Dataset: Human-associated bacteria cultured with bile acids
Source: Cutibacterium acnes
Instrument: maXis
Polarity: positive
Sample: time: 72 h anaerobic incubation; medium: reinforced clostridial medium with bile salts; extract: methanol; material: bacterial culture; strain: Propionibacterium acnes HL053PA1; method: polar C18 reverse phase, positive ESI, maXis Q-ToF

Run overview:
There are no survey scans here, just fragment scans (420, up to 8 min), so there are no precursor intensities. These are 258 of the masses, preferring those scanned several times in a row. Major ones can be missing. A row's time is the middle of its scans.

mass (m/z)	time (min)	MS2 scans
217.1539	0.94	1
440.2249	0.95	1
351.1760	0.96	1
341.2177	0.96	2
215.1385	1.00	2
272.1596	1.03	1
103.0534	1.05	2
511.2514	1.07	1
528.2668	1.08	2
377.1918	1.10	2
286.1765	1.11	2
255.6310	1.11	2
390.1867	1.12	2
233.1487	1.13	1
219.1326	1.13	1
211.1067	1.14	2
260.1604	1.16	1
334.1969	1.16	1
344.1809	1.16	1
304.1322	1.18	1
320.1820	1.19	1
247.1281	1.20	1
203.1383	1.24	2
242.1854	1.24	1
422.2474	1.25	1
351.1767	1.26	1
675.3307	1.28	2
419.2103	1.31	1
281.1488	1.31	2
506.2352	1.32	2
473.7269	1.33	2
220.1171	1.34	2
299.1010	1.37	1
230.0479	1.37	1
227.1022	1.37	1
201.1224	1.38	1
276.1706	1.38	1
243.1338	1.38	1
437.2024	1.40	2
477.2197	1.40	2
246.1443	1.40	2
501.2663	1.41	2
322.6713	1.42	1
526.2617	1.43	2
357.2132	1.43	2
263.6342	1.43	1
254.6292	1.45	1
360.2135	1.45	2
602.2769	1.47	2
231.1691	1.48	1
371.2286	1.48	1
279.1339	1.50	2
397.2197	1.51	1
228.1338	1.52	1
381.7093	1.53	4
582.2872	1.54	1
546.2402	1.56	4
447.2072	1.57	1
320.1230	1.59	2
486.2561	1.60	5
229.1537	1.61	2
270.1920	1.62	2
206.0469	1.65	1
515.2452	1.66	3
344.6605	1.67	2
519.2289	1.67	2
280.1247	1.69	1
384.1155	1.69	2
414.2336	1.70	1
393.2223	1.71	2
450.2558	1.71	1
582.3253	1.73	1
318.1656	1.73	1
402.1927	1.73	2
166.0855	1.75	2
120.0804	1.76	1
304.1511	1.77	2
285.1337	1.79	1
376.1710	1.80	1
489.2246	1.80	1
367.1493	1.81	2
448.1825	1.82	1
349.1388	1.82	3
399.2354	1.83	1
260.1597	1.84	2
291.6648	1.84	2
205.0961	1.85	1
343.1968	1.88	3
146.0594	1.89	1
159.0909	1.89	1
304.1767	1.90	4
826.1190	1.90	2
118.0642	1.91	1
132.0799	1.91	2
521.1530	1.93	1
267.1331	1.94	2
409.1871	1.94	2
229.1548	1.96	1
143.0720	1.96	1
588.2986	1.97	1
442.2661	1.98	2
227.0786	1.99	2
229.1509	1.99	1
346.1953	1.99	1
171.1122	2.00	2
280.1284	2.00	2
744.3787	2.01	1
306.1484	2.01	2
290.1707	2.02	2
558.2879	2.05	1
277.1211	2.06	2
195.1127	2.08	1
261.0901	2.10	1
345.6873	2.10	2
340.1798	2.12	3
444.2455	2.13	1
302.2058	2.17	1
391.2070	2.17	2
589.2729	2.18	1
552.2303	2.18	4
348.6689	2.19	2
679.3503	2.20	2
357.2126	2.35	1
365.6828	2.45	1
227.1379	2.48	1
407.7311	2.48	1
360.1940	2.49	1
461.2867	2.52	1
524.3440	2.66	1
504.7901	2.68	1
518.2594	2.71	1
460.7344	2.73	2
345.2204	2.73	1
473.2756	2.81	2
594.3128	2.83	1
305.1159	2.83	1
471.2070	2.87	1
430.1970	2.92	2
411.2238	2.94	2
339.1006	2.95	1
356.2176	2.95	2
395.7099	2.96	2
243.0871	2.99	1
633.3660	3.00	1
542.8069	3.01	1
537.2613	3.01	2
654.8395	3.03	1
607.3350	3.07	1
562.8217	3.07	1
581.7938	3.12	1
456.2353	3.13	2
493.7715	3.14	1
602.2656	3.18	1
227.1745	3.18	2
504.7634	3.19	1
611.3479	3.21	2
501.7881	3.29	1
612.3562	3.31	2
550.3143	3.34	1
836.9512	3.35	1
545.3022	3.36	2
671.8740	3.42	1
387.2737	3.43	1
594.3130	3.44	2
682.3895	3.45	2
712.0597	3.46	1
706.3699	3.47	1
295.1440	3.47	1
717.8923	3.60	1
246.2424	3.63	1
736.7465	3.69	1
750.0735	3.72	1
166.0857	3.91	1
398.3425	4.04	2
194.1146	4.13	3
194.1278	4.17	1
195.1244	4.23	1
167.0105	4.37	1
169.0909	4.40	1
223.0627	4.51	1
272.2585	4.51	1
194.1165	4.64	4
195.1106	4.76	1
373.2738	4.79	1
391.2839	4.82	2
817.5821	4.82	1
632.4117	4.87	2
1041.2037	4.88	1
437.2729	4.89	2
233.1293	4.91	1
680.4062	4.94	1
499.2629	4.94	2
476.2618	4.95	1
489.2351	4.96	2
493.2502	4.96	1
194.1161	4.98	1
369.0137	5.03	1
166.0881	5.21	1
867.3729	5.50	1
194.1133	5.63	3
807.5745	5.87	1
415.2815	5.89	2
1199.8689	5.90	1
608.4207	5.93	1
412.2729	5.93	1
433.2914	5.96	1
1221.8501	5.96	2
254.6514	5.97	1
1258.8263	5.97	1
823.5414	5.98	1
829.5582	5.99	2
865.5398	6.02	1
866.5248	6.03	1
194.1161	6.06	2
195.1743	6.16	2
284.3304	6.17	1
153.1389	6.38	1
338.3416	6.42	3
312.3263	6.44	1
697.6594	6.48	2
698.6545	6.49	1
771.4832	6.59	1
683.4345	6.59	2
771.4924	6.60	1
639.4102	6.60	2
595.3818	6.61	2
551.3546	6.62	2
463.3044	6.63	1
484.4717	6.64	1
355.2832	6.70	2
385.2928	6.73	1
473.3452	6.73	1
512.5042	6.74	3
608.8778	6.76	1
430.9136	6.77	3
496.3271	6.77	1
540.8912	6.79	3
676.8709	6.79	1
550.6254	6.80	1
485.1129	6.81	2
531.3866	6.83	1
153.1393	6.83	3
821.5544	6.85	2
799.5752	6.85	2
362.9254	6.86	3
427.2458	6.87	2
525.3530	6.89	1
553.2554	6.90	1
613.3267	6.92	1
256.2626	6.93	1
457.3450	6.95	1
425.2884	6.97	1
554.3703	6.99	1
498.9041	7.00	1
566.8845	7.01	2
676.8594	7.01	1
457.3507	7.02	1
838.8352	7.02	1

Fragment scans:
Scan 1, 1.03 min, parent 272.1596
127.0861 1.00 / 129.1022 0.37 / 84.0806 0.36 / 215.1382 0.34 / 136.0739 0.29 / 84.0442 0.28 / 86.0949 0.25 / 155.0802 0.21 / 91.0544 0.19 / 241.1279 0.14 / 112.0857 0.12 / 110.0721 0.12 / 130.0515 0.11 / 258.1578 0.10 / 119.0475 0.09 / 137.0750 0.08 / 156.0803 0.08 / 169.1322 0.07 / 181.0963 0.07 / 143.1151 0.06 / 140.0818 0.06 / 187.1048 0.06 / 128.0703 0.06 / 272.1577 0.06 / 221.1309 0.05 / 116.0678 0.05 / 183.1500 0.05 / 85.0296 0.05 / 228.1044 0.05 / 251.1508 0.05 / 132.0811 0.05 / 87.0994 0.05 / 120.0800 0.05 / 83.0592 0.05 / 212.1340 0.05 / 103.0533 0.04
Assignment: Tentatively Gly-Pro-Val, CC(C)C(NC(=O)C1CCCN1C(=O)CN)C(=O)O or a related isomer (C12H21N3O4, [M+H]+).
Fragment ions: 272.1577: C12H22N3O4+ (precursor); 215.1382: C10H19N2O3+ (C2H3NO lost); 183.1500: C10H19N2O+ (C2H3NO3 lost); 181.0963: C9H13N2O2+ (C3H9NO2 lost); 156.0803: C11H10N+; 140.0818: C6H10N3O+; 132.0811: C9H10N+; 128.0703: C6H10NO2+; 127.0861: C6H11N2O+; 120.0800: C8H10N+; 110.0721: C5H8N3+; 103.0533: C8H7+; 91.0544: C7H7+; 84.0806: C5H10N+; 84.0442: C4H6NO+

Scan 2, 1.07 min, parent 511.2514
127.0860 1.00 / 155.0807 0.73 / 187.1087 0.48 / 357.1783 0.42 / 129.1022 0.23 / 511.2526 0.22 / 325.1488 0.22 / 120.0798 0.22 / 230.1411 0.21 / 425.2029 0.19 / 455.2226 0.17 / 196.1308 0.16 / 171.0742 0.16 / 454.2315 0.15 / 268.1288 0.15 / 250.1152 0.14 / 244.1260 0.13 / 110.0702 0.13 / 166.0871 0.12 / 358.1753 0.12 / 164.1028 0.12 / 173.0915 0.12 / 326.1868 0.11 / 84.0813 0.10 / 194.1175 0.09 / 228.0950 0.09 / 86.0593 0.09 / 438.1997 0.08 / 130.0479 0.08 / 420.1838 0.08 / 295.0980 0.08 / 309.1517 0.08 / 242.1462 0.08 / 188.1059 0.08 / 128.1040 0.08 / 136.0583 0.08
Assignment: Tentatively CC(NC(=O)C1CCCN1C(=O)CNC(=O)C1CC(O)CN1C(=O)C1CCCN1C(=O)CN)C(=O)O or a related isomer (C22H34N6O8, [M+H]+).
Fragment ions: 511.2526: C22H35N6O8+ (precursor); 455.2226: C19H31N6O7+ (C3H4O lost); 454.2315: C20H32N5O7+ (C2H3NO lost); 425.2029: C19H29N4O7+ (C3H6N2O lost); 358.1753: C19H24N3O4+; 326.1868: C19H24N3O2+; 325.1488: C14H21N4O5+; 309.1517: C9H21N6O6+; 295.0980: C7H15N6O7+; 268.1288: C12H18N3O4+; 250.1152: C7H16N5O5+; 244.1260: C5H18N5O6+; 242.1462: C6H20N5O5+; 196.1308: C9H16N4O+•; 194.1175: C11H16NO2+; 187.1087: C8H15N2O3+; 173.0915: C7H13N2O3+; 171.0742: C5H9N5O2+•; 166.0871: C9H12NO2+; 164.1028: C5H14N3O3+; 155.0807: C7H11N2O2+; 127.0860: C6H11N2O+; 120.0798: C8H10N+; 86.0593: C4H8NO+; 84.0813: C5H10N+

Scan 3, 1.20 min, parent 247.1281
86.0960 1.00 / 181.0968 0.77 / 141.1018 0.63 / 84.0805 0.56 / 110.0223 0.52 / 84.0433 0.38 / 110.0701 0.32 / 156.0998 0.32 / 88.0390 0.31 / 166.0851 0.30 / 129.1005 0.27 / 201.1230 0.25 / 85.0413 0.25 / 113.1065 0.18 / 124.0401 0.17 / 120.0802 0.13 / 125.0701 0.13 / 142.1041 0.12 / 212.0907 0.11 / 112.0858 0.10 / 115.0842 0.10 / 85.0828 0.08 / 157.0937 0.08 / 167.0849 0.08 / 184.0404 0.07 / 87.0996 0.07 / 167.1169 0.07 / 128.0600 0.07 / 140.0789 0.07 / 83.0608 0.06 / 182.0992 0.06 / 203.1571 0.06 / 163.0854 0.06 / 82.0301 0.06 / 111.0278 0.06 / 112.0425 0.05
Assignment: Likely aspartylleucine, CC(C)CC(NC(=O)C(N)CC(=O)O)C(=O)O or a close isomer (C10H18N2O5, [M+H]+).
Fragment ions: 212.0907: C10H14NO4+ (H2O + NH3 lost); 201.1230: C9H17N2O3+ (CH2O2 lost); 181.0968: C9H13N2O2+; 167.1169: C9H15N2O+ (CH4O4 lost); 141.1018: C7H13N2O+; 125.0701: C6H9N2O+; 124.0401: C6H6NO2+; 120.0802: C8H10N+; 113.1065: C6H13N2+; 88.0390: C3H6NO2+; 86.0960: C5H12N+; 84.0805: C5H10N+; 83.0608: C4H7N2+
Structure candidates for C10H18N2O5 [M+H]+, most likely first: aspartylleucine, CC(C)CC(NC(=O)C(N)CC(=O)O)C(=O)O (0.36); Asp-Ile, CCC(C)C(NC(=O)C(N)CC(=O)O)C(=O)O (0.04); none of these (0.60)

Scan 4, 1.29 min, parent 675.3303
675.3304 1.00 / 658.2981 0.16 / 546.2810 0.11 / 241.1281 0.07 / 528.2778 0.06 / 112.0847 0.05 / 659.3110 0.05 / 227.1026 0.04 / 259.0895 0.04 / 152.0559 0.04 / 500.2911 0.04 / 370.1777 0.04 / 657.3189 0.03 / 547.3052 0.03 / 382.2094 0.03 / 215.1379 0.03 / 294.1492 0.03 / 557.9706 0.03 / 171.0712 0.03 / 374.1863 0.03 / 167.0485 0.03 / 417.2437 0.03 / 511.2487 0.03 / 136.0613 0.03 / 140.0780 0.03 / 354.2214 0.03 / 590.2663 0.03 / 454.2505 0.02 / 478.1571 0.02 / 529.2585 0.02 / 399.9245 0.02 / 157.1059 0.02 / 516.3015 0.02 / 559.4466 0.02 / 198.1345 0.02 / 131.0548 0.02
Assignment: Likely formula C27H46N8O12 ([M+H]+, ion C27H47N8O12+). This scan alone may not settle the call.
Fragment ions: 675.3304: C27H47N8O12+ (precursor); 659.3110: C27H45N7O12+•; 657.3189: C27H45N8O11+ (H2O lost); 590.2663: C24H40N5O12+ (C3H7N3 lost); 500.2911: C19H42N5O10+; 454.2505: C17H36N5O9+; 294.1492: C19H20NO2+; 198.1345: C8H16N5O+; 167.0485: C12H7O+
Structure candidates for C27H46N8O12 [M+H]+, most likely first: CC(C)CC(NC(=O)C(CCC(=O)O)NC(=O)C(N)CCCN=C(N)N)C(=O)NC(CCC(=O)O)C(=O)NC(CCC(=O)O)C(=O)O (0.12); CCC(C)C(NC(=O)C(CCC(=O)O)NC(=O)C(N)CCCNC(=N)N)C(=O)NC(CCC(=O)O)C(=O)NC(CCC(=O)O)C(=O)O (in silico) (0.03); none of these (0.85)

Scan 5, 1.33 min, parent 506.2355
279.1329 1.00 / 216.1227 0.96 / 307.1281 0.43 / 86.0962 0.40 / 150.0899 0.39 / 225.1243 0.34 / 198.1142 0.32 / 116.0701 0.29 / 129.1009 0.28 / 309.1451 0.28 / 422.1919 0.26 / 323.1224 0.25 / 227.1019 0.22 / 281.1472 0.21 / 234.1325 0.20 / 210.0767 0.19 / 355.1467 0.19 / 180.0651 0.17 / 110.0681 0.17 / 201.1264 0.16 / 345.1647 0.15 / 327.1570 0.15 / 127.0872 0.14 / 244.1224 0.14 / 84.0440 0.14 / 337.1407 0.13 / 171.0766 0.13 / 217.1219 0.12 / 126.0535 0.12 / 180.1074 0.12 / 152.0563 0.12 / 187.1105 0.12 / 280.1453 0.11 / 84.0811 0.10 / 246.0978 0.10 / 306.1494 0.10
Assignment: Likely formula C21H35N3O11 ([M+H]+, ion C21H36N3O11+).
Fragment ions: 422.1919: C20H28N3O7+; 345.1647: C15H25N2O7+; 309.1451: C15H21N2O5+; 280.1453: C19H20O2+•; 279.1329: C14H19N2O4+; 246.0978: C10H16NO6+; 234.1325: C10H20NO5+; 227.1019: C10H15N2O4+; 225.1243: C11H17N2O3+; 217.1219: C14H17O2+; 216.1227: C10H18NO4+; 210.0767: C10H12NO4+; 201.1264: C14H17O+; 198.1142: C13H14N2+•; 187.1105: C11H13N3+•; 180.0651: C9H10NO3+; 171.0766: C7H11N2O3+; 152.0563: C4H10NO5+; 127.0872: C6H11N2O+; 116.0701: C5H10NO2+; 86.0962: C5H12N+; 84.0811: C5H10N+; 84.0440: C4H6NO+
Structure candidates for C21H35N3O11 [M+H]+, most likely first: CC(C)C(NCC(=O)C(O)C(O)C(O)CO)C(=O)NC(CCC(=O)O)C(=O)N1CCCC1C(=O)O (in silico) (0.13); none of these (0.87)

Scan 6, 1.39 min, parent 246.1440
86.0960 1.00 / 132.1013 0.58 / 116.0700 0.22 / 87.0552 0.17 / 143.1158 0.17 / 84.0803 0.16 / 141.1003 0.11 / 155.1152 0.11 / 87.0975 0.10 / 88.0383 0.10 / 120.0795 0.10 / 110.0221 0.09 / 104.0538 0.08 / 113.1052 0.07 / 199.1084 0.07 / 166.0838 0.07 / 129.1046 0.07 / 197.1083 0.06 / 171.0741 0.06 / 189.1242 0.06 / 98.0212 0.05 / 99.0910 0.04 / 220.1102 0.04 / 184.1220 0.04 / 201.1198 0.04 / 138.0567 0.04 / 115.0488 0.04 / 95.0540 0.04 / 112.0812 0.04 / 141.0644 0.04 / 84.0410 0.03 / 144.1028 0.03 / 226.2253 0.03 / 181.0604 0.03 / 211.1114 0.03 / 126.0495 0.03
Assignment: Likely formula C10H19N3O4 ([M+H]+, ion C10H20N3O4+). Likely class: Carboxylic acids and derivatives.
Fragment ions: 199.1084: C9H15N2O3+ (CH5NO lost); 189.1242: C8H17N2O3+ (C2H3NO lost); 132.1013: C6H14NO2+; 116.0700: C5H10NO2+; 99.0910: C5H11N2+; 88.0383: C3H6NO2+; 87.0552: C3H7N2O+; 86.0960: C5H12N+; 84.0803: C5H10N+
Structure candidates for C10H19N3O4 [M+H]+, most likely first: Gly-Gly-Ile, CCC(C)C(NC(=O)CNC(=O)CN)C(=O)O (0.25); Gly-Gly-Leu, CC(C)CC(NC(=O)CNC(=O)CN)C(=O)O (0.19); none of these (0.56)

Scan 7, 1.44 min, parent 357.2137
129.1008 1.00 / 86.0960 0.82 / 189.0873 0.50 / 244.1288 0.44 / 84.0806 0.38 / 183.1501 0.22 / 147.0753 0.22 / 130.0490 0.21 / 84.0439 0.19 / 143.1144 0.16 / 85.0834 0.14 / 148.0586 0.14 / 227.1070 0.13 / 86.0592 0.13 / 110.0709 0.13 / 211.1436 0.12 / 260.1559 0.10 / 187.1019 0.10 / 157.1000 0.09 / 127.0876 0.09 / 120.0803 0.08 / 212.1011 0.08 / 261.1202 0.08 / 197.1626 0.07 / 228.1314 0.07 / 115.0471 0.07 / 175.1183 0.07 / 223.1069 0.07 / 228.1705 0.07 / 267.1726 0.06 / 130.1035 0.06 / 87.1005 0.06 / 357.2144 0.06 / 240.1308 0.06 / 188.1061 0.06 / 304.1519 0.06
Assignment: Likely formula C16H28N4O5 ([M+H]+, ion C16H29N4O5+).
Fragment ions: 357.2144: C16H29N4O5+ (precursor); 261.1202: C9H17N4O5+ (C7H12 lost); 244.1288: C10H18N3O4+; 228.1705: C11H22N3O2+; 223.1069: C11H15N2O3+; 211.1436: C11H19N2O2+; 189.0873: C7H13N2O4+; 188.1061: C12H14NO+; 183.1501: C10H19N2O+; 175.1183: C6H15N4O2+; 130.0490: C5H8NO3+; 120.0803: C8H10N+; 110.0709: C5H8N3+; 86.0960: C5H12N+; 86.0592: C4H8NO+; 84.0806: C5H10N+; 84.0439: C4H6NO+
Structure candidates for C16H28N4O5 [M+H]+, most likely first: Leu-Pro-Gln, CC(C)CC(N)C(=O)N1CCCC1C(=O)NC(CCC(N)=O)C(=O)O (0.18); Ile-Pro-Gln, CCC(C)C(N)C(=O)N1CCCC1C(=O)NC(CCC(N)=O)C(=O)O (0.15); none of these (0.67)

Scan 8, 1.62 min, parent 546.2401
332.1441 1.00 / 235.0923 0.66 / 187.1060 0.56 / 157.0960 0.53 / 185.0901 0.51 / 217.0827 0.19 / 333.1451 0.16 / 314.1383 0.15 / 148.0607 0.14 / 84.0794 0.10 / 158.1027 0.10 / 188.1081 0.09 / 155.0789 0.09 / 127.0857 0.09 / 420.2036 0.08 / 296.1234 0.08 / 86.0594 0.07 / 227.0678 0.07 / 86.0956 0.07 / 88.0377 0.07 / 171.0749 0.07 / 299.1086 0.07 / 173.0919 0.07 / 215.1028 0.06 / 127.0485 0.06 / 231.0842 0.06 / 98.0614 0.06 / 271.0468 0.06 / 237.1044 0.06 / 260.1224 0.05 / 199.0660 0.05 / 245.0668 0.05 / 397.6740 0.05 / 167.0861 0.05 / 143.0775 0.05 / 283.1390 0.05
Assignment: Likely formula C22H35N5O11 ([M+H]+, ion C22H36N5O11+).
Fragment ions: 332.1441: C13H22N3O7+; 299.1086: C9H19N2O9+; 296.1234: C13H18N3O5+; 271.0468: C12H7N4O4+; 235.0923: C8H15N2O6+; 217.0827: C8H13N2O5+; 215.1028: C9H15N2O4+; 185.0901: C6H11N5O2+•; 173.0919: C7H13N2O3+; 167.0861: C13H11+; 158.1027: C5H12N5O+; 148.0607: C5H10NO4+; 127.0857: C6H11N2O+; 86.0956: C5H12N+; 86.0594: C4H8NO+
Structure candidates for C22H35N5O11 [M+H]+, most likely first: CC(C)C(NC(=O)C(N)CC(=O)O)C(=O)N1CCCC1C(=O)NC(CO)C(=O)NC(CCC(=O)O)C(=O)O (in silico) (0.22); none of these (0.78)

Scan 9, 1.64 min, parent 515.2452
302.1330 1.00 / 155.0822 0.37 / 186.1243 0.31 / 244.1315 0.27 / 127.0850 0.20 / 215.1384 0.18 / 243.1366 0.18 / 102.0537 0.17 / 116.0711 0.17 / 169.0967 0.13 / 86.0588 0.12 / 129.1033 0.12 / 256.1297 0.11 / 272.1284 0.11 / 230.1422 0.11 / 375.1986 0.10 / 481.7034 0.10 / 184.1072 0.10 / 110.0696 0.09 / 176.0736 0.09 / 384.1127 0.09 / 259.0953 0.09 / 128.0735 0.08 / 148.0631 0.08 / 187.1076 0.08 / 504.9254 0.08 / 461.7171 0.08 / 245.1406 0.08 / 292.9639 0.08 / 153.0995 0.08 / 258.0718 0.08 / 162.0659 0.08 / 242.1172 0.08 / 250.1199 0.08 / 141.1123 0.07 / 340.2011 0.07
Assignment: Likely formula C21H34N6O9 ([M+H]+, ion C21H35N6O9+). This scan alone may not settle the call.
Fragment ions: 384.1127: C14H18N5O8+; 375.1986: C14H27N6O6+; 340.2011: C20H26N3O2+; 272.1284: C16H18NO3+; 258.0718: C9H12N3O6+; 256.1297: C11H18N3O4+; 245.1406: C13H17N4O+; 242.1172: C15H16NO2+; 230.1422: C14H18N2O+•; 215.1384: C10H19N2O3+; 187.1076: C8H15N2O3+; 186.1243: C8H16N3O2+; 184.1072: C8H14N3O2+; 169.0967: C8H13N2O2+; 162.0659: C8H8N3O+; 155.0822: C7H11N2O2+; 116.0711: C5H10NO2+
Structure candidates for C21H34N6O9 [M+H]+, most likely first: CC(C)C(NC(=O)C(N)CC(N)=O)C(=O)N1CCCC1C(=O)NCC(=O)NC(CCC(=O)O)C(=O)O (in silico) (0.11); none of these (0.89)

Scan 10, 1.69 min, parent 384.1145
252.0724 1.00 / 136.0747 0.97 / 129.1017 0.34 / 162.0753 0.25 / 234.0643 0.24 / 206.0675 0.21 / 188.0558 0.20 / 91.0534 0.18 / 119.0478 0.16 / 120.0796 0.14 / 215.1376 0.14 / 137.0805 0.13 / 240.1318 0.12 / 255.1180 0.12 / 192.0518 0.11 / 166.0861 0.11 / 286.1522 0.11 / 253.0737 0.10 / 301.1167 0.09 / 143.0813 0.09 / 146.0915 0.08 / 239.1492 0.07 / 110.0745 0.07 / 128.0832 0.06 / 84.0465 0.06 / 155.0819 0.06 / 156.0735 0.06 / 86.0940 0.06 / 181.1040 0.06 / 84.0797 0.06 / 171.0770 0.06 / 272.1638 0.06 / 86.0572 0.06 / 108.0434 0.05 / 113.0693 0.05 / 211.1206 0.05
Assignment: [M+H]+ of C14H17N5O8, probably S-N6-succinyladenosine, O=C(O)CC(Nc1ncnc2c1ncn2C1OC(CO)C(O)C1O)C(=O)O.
Fragment ions: 252.0724: C9H10N5O4+; 234.0643: C11H10N2O4+•; 206.0675: C8H8N5O2+; 192.0518: C7H6N5O2+; 171.0770: C7H11N2O3+; 166.0861: C9H12NO2+; 162.0753: C6H12NO4+; 155.0819: C7H11N2O2+; 146.0915: C5H12N3O2+; 143.0813: C6H11N2O2+; 119.0478: C6H5N3+•; 91.0534: C7H7+
Structure candidates for C14H17N5O8 [M+H]+, most likely first: S-N6-succinyladenosine, O=C(O)CC(Nc1ncnc2c1ncn2C1OC(CO)C(O)C1O)C(=O)O (0.79); none of these (0.21)

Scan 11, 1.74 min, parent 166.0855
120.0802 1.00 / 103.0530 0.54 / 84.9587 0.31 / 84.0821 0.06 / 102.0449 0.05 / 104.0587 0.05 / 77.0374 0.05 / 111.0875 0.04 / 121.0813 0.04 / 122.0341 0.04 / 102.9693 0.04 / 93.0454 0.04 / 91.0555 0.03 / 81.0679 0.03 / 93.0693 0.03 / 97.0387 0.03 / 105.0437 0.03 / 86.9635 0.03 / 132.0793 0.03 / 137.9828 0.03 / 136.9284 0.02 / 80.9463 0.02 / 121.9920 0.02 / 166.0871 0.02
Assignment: Tentatively Phenylalanine, NC(Cc1ccccc1)C(=O)O (C9H11NO2, [M+H]+). This scan alone may not settle the call.
Fragment ions: 166.0871: C9H12NO2+ (precursor); 120.0802: C8H10N+ (CH2O2 lost)
Structure candidates for C9H11NO2 [M+H]+, most likely first: Phenylalanine, NC(Cc1ccccc1)C(=O)O (0.70); none of these (0.30)

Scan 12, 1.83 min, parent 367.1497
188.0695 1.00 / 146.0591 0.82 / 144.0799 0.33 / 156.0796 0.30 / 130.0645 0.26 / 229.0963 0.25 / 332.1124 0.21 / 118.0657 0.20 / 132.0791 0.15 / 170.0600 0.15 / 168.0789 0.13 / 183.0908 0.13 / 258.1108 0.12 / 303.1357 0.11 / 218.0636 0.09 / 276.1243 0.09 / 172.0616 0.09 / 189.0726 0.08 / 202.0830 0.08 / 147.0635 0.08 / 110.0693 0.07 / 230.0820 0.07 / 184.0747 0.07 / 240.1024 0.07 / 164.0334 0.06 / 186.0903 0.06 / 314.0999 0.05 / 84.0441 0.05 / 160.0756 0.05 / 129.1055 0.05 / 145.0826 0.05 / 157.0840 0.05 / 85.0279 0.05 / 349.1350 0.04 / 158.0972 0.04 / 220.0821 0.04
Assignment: C17H22N2O7, seen as [M+H]+. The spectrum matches 1-beta-D-Glucopyranosyl-L-tryptophan, NC(Cc1cn(C2OC(CO)C(O)C(O)C2O)c2ccccc12)C(=O)O (MSI level 2).
Fragment ions: 332.1124: C17H18NO6+ (H2O + NH3 lost); 303.1357: C16H19N2O4+ (CH2O2 + H2O lost); 276.1243: C15H18NO4+ (C2H5NO3 lost); 258.1108: C12H18O6+•; 240.1024: C15H14NO2+; 230.0820: C13H12NO3+; 229.0963: C13H13N2O2+; 220.0821: C8H14NO6+; 188.0695: C11H10NO2+; 186.0903: C12H12NO+; 184.0747: C12H10NO+; 183.0908: C12H11N2+; 170.0600: C11H8NO+; 168.0789: C9H12O3+•; 160.0756: C10H10NO+; 158.0972: C11H12N+; 146.0591: C9H8NO+; 144.0799: C10H10N+; 130.0645: C9H8N+ indolylmethyl (quinolinium); 118.0657: C8H8N+; 85.0279: C4H5O2+

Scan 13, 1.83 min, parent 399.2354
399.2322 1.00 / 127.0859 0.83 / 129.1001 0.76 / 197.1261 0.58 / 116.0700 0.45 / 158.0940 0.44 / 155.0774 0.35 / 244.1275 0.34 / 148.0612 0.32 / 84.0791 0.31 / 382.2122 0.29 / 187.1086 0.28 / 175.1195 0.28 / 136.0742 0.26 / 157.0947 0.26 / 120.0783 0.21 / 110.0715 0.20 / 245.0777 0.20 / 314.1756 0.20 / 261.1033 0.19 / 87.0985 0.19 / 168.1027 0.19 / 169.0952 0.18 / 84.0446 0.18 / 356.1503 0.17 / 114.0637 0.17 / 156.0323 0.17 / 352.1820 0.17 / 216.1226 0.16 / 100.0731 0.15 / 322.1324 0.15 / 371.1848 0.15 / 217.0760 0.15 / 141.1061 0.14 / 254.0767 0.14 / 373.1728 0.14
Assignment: Tentatively Pyroglutamylisoleucylarginine, CCC(C)C(NC(=O)C1CCC(=O)N1)C(=O)NC(CCCN=C(N)N)C(=O)O or a related isomer (C17H30N6O5, [M+H]+). This scan alone may not settle the call.
Fragment ions: 399.2322: C17H31N6O5+ (precursor); 254.0767: C10H12N3O5+; 244.1275: C8H16N6O3+•; 217.0760: C15H9N2+; 216.1226: C10H18NO4+; 197.1261: C8H15N5O+•; 187.1086: C8H15N2O3+; 175.1195: C6H15N4O2+; 169.0952: C6H11N5O+•; 168.1027: C9H14NO2+; 136.0742: C6H8N4+•; 127.0859: C6H11N2O+; 116.0700: C5H10NO2+; 110.0715: C5H8N3+; 84.0446: C4H6NO+
Structure candidates for C17H30N6O5 [M+H]+, most likely first: Pyroglutamylisoleucylarginine, CCC(C)C(NC(=O)C1CCC(=O)N1)C(=O)NC(CCCN=C(N)N)C(=O)O (0.12); CC(C)CC(NC(=O)C1CCC(=O)N1)C(=O)NC(CCCN=C(N)N)C(=O)O (0.05); none of these (0.83)

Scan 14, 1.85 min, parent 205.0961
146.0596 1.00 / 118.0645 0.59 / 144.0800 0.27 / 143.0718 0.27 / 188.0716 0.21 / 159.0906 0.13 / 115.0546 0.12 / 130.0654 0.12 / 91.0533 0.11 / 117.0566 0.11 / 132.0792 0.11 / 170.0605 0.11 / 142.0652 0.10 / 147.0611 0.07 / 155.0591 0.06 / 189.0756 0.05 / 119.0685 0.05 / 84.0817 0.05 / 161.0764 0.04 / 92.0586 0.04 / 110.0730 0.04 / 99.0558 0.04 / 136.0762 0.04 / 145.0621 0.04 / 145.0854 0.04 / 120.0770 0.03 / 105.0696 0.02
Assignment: [M+H]+, C11H12N2O2, NC(Cc1c[nH]c2ccccc12)C(=O)O, Tryptophan [level 2].
Fragment ions: 188.0716: C11H10NO2+ (NH3 lost); 170.0605: C11H8NO+ (H2O + NH3 lost); 146.0596: C9H8NO+ (C2H5NO lost); 144.0800: C10H10N+ (CH3NO2 lost); 142.0652: C10H8N+ (CH5NO2 lost); 130.0654: C9H8N+ indolylmethyl (quinolinium); 118.0645: C8H8N+ (C3H5NO2 lost); 117.0566: C8H7N+•; 115.0546: C9H7+ (C2H6N2O2 lost); 91.0533: C7H7+

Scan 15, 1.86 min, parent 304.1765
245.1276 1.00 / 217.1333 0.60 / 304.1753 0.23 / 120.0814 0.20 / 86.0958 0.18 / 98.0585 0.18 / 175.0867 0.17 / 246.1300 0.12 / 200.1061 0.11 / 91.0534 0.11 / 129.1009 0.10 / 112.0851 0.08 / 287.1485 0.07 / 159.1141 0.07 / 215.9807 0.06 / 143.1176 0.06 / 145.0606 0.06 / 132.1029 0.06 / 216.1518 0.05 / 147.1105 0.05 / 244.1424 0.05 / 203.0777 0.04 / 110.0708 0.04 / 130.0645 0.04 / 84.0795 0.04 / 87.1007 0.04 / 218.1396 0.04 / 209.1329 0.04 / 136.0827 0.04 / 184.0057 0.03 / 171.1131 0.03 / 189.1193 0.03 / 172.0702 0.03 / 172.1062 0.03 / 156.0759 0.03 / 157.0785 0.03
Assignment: Likely N=C(N)NCCCC1NC(=O)C(Cc2ccccc2)NC1=O or a close isomer (C15H21N5O2, [M+H]+). Likely class: Carboxylic acids and derivatives.
Fragment ions: 304.1753: C15H22N5O2+ (precursor); 287.1485: C15H19N4O2+ (NH3 lost); 245.1276: C14H17N2O2+ (CH5N3 lost); 217.1333: C13H17N2O+ (C2H5N3O lost); 200.1061: C13H14NO+; 175.0867: C10H11N2O+; 143.1176: C7H15N2O+; 130.0645: C9H8N+; 120.0814: C8H10N+; 110.0708: C5H8N3+; 91.0534: C7H7+; 86.0958: C5H12N+

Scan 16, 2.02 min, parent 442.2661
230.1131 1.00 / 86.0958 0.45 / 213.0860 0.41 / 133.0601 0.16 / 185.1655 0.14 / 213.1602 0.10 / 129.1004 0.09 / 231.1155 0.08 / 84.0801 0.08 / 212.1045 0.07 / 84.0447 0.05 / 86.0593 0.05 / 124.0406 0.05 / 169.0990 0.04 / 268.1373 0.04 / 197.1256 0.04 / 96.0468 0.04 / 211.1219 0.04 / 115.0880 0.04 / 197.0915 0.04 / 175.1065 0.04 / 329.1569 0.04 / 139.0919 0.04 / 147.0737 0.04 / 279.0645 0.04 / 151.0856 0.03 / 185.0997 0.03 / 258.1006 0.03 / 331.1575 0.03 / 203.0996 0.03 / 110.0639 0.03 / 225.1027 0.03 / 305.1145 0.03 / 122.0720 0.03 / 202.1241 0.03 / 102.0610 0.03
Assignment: Likely formula C20H35N5O6 ([M+H]+, ion C20H36N5O6+).
Fragment ions: 230.1131: C9H16N3O4+; 213.1602: C11H21N2O2+; 213.0860: C9H13N2O4+; 211.1219: C14H15N2+; 185.1655: C10H21N2O+; 133.0601: C4H9N2O3+; 86.0958: C5H12N+; 86.0593: C4H8NO+; 84.0801: C5H10N+; 84.0447: C4H6NO+
Structure candidates for C20H35N5O6 [M+H]+, most likely first: CC(C)CC(N)C(=O)NC(C(=O)N1CCCC1C(=O)NC(CC(N)=O)C(=O)O)C(C)C (in silico) (0.09); CCC(C)C(N)C(=O)NC(C(=O)N1CCCC1C(=O)NC(CC(N)=O)C(=O)O)C(C)C (in silico) (0.06); none of these (0.85)

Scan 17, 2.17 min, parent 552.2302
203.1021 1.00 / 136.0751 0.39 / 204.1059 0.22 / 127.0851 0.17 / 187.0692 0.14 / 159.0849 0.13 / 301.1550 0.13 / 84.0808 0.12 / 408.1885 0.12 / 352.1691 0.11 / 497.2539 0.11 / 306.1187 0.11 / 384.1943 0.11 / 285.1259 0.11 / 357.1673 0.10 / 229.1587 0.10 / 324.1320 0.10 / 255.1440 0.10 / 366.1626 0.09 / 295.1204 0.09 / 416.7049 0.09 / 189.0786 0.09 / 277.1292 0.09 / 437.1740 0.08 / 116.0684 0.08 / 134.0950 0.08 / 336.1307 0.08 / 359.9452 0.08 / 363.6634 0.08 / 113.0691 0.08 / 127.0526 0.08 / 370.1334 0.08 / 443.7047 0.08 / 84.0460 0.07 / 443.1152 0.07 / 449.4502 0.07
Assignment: Likely formula C24H33N5O10 ([M+H]+, ion C24H34N5O10+). Likely class: Polypeptides. This scan alone may not settle the call.
Fragment ions: 366.1626: C12H24N5O8+; 357.1673: C16H25N2O7+; 352.1691: C23H20N4+•; 301.1550: C17H21N2O3+; 229.1587: C16H21O+; 203.1021: C8H15N2O4+; 187.0692: C5H9N5O3+•; 136.0751: C8H10NO+; 84.0808: C5H10N+
Structure candidates for C24H33N5O10 [M+H]+, most likely first: CC(NC(=O)C(N)CC(=O)O)C(=O)NC(Cc1ccc(O)cc1)C(=O)N1CCCC1C(=O)NC(CO)C(=O)O (0.49); none of these (0.51)

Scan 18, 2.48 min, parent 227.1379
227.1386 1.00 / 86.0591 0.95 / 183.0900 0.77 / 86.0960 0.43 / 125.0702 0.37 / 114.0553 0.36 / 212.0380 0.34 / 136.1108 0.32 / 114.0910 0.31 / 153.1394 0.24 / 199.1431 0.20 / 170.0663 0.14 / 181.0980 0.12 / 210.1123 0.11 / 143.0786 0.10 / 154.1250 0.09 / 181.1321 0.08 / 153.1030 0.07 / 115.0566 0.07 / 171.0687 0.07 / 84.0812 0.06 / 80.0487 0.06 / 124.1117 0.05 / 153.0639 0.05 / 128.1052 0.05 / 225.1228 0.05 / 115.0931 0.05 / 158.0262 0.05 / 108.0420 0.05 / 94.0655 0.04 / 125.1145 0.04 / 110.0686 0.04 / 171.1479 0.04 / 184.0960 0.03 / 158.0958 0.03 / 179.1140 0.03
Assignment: Likely cyclo(L-Leu-L-4-Hyp), CC(C)CC1NC(=O)C2CC(O)CN2C1=O or a close isomer (C11H18N2O3, [M+H]+). Likely class: Carboxylic acids and derivatives.
Fragment ions: 227.1386: C11H19N2O3+ (precursor); 210.1123: C11H16NO3+ (NH3 lost); 199.1431: C10H19N2O2+ (CO lost); 183.0900: C9H13NO3+•; 181.0980: C9H13N2O2+ (C2H6O lost); 153.1394: C9H17N2+ (C2H2O3 lost); 153.1030: C8H13N2O+ (C3H6O2 lost); 125.0702: C6H9N2O+; 124.1117: C8H14N+; 114.0910: C6H12NO+; 114.0553: C5H8NO2+; 94.0655: C6H8N+; 86.0960: C5H12N+; 86.0591: C4H8NO+; 84.0812: C5H10N+; 80.0487: C5H6N+
Structure candidates for C11H18N2O3 [M+H]+, most likely first: cyclo(L-Leu-L-4-Hyp), CC(C)CC1NC(=O)C2CC(O)CN2C1=O (0.25); CC(C)CC1NC(=O)C2C(O)CCN2C1=O (0.13); CCC(C)C1NC(=O)C2CC(O)CN2C1=O (0.05); none of these (0.57)

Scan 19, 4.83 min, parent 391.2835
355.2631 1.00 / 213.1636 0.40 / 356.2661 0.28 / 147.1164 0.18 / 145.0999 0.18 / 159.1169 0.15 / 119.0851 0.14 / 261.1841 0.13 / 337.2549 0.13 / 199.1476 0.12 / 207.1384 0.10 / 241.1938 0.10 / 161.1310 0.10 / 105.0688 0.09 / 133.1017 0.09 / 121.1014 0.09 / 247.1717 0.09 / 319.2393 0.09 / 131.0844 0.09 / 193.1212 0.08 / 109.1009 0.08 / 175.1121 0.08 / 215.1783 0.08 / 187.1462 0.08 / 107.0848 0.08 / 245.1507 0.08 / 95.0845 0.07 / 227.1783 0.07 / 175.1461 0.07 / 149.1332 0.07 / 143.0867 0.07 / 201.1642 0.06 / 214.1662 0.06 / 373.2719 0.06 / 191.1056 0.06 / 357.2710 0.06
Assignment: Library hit: cholic acid; C24H40O5; [M+H-H2O]+; CC(CCC(=O)O)C1CCC2C3C(O)CC4CC(O)CCC4(C)C3CC(O)C12C. Could also be Cygnocholic acid (CC(CCC(=O)O)C1CC(O)C2C3C(O)CC4CC(O)CCC4(C)C3CCC12C).
Fragment ions: 355.2631: C24H35O2+ (2 H2O lost); 261.1841: C17H25O2+; 241.1938: C18H25+; 227.1783: C17H23+; 215.1783: C16H23+; 213.1636: C16H21+; 207.1384: C13H19O2+; 201.1642: C15H21+; 199.1476: C15H19+; 193.1212: C12H17O2+; 175.1121: C12H15O+; 159.1169: C12H15+; 149.1332: C11H17+; 147.1164: C11H15+; 133.1017: C10H13+; 121.1014: C9H13+; 119.0851: C9H11+; 109.1009: C8H13+; 107.0848: C8H11+

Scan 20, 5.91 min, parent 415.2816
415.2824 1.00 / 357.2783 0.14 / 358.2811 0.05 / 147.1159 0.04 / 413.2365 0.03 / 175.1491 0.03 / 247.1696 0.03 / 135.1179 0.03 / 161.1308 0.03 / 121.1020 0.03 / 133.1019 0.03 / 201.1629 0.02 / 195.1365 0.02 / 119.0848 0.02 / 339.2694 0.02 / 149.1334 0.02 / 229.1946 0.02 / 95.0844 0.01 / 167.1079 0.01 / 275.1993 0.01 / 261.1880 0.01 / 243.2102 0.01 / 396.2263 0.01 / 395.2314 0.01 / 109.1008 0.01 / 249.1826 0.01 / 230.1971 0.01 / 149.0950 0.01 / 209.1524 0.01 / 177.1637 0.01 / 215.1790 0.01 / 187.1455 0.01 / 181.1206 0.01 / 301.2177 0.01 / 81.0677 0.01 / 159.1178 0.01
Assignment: [M+Na]+ of C24H40O4: ChenoDeoxyCholic acid, CC(CCC(=O)O)C1CCC2C3C(O)CC4CC(O)CCC4(C)C3CCC12C, or an isomer much like it. Likely class: Steroids and steroid derivatives.
Fragment ions: 415.2824: C24H40NaO4+ (precursor); 339.2694: C24H35O+; 301.2177: C20H29O2+; 249.1826: C14H26NaO2+; 247.1696: C16H23O2+; 243.2102: C18H27+; 229.1946: C17H25+; 215.1790: C16H23+; 201.1629: C15H21+; 195.1365: C10H20NaO2+; 181.1206: C9H18NaO2+; 177.1637: C13H21+; 175.1491: C13H19+; 159.1178: C12H15+; 149.1334: C11H17+; 147.1159: C11H15+; 133.1019: C10H13+; 121.1020: C9H13+; 119.0848: C9H11+; 109.1008: C8H13+

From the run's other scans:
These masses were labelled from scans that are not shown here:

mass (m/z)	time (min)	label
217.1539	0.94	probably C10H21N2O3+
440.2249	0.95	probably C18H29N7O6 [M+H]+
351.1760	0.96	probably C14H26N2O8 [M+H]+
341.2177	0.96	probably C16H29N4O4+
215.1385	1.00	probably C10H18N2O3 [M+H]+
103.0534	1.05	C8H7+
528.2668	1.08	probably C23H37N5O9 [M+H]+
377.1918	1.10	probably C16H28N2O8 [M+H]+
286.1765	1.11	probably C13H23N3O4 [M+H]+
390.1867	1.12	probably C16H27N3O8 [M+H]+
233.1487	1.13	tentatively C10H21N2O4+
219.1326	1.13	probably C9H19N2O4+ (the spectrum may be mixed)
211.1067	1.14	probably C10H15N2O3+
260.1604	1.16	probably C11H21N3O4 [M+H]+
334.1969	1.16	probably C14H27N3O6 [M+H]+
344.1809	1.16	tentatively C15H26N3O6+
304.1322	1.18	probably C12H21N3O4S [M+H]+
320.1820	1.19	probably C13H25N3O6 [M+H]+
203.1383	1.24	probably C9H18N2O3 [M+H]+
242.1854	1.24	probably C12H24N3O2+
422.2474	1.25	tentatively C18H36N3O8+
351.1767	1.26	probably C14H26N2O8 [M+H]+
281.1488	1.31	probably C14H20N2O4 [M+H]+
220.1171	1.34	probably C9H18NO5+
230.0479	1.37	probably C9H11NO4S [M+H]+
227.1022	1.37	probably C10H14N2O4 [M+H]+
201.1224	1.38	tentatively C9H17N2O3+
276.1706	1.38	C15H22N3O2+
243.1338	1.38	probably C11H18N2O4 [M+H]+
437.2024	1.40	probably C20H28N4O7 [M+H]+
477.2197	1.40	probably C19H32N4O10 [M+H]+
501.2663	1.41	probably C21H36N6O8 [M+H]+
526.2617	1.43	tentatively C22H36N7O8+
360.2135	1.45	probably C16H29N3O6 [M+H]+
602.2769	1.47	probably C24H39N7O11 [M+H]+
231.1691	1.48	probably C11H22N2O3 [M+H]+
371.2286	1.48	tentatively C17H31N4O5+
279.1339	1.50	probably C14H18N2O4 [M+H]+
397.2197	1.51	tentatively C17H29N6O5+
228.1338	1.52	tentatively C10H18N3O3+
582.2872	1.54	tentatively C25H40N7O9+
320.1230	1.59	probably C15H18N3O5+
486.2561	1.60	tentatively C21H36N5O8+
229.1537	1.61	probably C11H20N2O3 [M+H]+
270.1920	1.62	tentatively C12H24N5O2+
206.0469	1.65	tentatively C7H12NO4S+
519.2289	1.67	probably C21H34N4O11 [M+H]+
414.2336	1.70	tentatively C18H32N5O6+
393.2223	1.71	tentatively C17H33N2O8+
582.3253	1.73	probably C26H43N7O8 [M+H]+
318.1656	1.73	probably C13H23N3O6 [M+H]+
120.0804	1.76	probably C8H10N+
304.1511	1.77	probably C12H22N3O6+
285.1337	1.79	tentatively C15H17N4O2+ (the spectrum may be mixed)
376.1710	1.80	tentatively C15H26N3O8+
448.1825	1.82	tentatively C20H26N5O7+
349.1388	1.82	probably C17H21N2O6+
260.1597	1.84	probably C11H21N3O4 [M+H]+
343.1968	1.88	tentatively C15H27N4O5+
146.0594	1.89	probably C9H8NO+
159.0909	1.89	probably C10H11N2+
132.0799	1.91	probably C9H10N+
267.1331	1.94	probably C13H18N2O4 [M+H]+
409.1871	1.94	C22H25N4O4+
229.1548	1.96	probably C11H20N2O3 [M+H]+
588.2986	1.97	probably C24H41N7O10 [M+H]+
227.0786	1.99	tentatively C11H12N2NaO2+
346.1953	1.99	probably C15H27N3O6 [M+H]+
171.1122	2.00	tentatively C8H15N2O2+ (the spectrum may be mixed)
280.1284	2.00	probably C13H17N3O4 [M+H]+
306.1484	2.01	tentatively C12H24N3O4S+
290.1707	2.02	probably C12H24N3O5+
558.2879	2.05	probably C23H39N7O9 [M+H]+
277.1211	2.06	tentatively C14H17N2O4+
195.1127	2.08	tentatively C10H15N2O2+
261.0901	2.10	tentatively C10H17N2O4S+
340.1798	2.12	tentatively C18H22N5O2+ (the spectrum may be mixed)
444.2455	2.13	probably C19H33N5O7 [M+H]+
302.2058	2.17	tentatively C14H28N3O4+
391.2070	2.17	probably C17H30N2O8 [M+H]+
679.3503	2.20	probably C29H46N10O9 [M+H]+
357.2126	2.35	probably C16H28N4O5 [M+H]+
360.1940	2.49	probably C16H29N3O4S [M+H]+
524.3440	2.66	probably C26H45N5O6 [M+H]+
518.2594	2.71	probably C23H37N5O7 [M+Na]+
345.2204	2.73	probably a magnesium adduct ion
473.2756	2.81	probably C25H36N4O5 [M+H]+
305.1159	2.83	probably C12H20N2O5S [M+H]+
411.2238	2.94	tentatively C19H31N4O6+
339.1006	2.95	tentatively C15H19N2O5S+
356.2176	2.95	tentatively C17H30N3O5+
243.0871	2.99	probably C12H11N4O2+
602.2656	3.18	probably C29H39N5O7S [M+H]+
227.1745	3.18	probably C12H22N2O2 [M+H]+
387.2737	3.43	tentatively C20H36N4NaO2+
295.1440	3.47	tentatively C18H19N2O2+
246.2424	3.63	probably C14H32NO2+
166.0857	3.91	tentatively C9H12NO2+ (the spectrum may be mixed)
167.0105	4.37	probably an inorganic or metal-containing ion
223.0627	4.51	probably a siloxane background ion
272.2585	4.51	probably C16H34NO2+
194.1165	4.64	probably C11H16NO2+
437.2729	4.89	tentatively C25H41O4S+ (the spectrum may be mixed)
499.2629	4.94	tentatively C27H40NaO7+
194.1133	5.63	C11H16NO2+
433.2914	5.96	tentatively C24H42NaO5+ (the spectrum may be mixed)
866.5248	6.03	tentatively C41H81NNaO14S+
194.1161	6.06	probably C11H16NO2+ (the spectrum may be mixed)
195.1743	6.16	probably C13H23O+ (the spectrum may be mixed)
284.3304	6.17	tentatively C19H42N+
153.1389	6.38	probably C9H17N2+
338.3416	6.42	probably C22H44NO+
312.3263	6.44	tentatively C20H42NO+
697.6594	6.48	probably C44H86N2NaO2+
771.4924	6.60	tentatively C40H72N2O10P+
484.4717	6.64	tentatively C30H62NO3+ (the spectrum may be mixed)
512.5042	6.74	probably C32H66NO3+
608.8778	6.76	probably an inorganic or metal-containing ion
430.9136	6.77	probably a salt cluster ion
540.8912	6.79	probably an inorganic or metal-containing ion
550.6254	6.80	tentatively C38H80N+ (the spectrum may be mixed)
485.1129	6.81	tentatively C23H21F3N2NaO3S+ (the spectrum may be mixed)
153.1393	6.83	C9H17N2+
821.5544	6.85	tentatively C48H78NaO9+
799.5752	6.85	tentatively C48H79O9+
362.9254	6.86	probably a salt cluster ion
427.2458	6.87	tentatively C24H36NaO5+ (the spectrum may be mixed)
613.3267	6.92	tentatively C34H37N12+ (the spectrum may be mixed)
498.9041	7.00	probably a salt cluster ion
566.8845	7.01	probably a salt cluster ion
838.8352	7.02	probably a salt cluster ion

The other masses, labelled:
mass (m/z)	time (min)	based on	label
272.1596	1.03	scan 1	tentatively Gly-Pro-Val or an isomer, C12H21N3O4 [M+H]+
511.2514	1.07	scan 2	tentatively CC(NC(=O)C1CCCN1C(=O)CNC(=O)C1CC(O)CN1C(=O)C1CCCN1C(=O)CN)C(=O)O or an isomer, C22H34N6O8 [M+H]+
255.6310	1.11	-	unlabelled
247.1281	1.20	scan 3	likely aspartylleucine or an isomer, C10H18N2O5 [M+H]+
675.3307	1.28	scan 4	probably C27H46N8O12 [M+H]+
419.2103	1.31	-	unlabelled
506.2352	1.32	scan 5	probably C21H35N3O11 [M+H]+
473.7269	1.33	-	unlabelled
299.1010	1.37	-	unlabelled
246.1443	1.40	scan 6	probably C10H19N3O4 [M+H]+
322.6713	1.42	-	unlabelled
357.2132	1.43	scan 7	probably C16H28N4O5 [M+H]+
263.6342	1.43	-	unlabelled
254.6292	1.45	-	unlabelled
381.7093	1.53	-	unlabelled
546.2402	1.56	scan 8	probably C22H35N5O11 [M+H]+
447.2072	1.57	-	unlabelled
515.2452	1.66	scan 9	probably C21H34N6O9 [M+H]+
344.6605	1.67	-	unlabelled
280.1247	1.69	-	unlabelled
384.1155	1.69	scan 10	likely S-N6-succinyladenosine, C14H17N5O8 [M+H]+
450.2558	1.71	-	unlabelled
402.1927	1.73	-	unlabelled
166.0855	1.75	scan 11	tentatively Phenylalanine, C9H11NO2 [M+H]+
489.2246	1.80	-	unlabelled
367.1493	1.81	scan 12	putatively 1-beta-D-Glucopyranosyl-L-tryptophan, C17H22N2O7 [M+H]+
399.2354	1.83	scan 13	tentatively Pyroglutamylisoleucylarginine or an isomer, C17H30N6O5 [M+H]+
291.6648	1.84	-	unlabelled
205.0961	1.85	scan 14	putatively Tryptophan, C11H12N2O2 [M+H]+
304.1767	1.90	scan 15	likely N=C(N)NCCCC1NC(=O)C(Cc2ccccc2)NC1=O or an isomer, C15H21N5O2 [M+H]+
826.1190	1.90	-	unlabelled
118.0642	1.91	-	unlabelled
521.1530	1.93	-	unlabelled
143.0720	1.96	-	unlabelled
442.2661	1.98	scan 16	probably C20H35N5O6 [M+H]+
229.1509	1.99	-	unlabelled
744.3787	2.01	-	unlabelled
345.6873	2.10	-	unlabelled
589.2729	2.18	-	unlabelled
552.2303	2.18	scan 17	probably C24H33N5O10 [M+H]+
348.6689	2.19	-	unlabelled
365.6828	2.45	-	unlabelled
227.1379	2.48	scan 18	likely cyclo(L-Leu-L-4-Hyp) or an isomer, C11H18N2O3 [M+H]+
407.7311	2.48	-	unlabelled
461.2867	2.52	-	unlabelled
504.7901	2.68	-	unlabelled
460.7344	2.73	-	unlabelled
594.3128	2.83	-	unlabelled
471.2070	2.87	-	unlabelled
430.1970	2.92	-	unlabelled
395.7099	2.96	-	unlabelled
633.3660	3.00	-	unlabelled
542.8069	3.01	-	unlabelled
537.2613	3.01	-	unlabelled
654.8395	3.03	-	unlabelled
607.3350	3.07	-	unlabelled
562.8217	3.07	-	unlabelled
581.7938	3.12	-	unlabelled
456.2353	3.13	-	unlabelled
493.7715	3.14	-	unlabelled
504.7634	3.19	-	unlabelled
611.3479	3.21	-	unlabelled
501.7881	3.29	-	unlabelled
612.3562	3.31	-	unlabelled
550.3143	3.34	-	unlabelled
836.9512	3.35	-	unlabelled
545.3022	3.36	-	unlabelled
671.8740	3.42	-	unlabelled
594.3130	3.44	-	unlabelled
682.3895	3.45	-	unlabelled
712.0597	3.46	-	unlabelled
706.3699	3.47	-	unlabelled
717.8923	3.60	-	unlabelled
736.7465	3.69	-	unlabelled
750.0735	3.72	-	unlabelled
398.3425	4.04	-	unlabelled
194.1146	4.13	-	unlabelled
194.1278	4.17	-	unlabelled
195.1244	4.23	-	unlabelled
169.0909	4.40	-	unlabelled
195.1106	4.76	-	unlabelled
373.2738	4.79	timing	probably [M+H-2H2O]+ of the molecule that gives 391.2839 (putatively cholic acid or an isomer)
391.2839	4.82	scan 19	putatively cholic acid or an isomer, C24H40O5 [M+H-H2O]+
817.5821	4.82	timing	probably [2M+H]+ of the molecule that gives 391.2839 (putatively cholic acid or an isomer)
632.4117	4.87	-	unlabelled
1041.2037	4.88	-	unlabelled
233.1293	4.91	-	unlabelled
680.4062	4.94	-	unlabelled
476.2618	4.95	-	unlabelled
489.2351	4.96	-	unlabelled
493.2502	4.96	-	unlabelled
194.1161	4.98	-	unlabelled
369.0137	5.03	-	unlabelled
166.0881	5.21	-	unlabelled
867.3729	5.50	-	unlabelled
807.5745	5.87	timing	probably [2M+Na]+ of the molecule that gives 415.2815 (ChenoDeoxyCholic acid or an isomer)
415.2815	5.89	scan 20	ChenoDeoxyCholic acid or an isomer, C24H40O4 [M+Na]+
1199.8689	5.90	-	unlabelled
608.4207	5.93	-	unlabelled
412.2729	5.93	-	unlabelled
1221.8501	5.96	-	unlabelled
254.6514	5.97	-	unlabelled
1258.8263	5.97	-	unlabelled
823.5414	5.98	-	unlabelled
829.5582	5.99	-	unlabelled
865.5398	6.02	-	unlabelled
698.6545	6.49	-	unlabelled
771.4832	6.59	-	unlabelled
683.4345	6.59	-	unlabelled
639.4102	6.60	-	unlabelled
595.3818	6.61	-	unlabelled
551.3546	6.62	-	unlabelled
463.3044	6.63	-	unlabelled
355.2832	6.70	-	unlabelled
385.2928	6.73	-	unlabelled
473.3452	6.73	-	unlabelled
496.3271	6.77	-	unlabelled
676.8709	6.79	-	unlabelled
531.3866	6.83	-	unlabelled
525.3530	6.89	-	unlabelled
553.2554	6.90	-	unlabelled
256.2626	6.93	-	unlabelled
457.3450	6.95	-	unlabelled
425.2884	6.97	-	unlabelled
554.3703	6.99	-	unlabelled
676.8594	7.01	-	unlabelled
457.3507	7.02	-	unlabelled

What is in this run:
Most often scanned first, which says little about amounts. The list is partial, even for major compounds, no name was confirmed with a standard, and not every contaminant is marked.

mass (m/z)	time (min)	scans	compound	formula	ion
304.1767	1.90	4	likely N=C(N)NCCCC1NC(=O)C(Cc2ccccc2)NC1=O or an isomer	C15H21N5O2	[M+H]+
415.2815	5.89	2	ChenoDeoxyCholic acid or an isomer	C24H40O4	[M+Na]+
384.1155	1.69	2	likely S-N6-succinyladenosine	C14H17N5O8	[M+H]+
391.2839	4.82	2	putatively cholic acid or an isomer	C24H40O5	[M+H-H2O]+
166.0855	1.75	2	tentatively Phenylalanine	C9H11NO2	[M+H]+
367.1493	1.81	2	putatively 1-beta-D-Glucopyranosyl-L-tryptophan	C17H22N2O7	[M+H]+
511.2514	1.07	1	tentatively CC(NC(=O)C1CCCN1C(=O)CNC(=O)C1CC(O)CN1C(=O)C1CCCN1C(=O)CN)C(=O)O or an isomer	C22H34N6O8	[M+H]+
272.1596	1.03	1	tentatively Gly-Pro-Val or an isomer	C12H21N3O4	[M+H]+
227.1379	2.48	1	likely cyclo(L-Leu-L-4-Hyp) or an isomer	C11H18N2O3	[M+H]+
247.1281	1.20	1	likely aspartylleucine or an isomer	C10H18N2O5	[M+H]+
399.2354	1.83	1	tentatively Pyroglutamylisoleucylarginine or an isomer	C17H30N6O5	[M+H]+
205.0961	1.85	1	putatively Tryptophan	C11H12N2O2	[M+H]+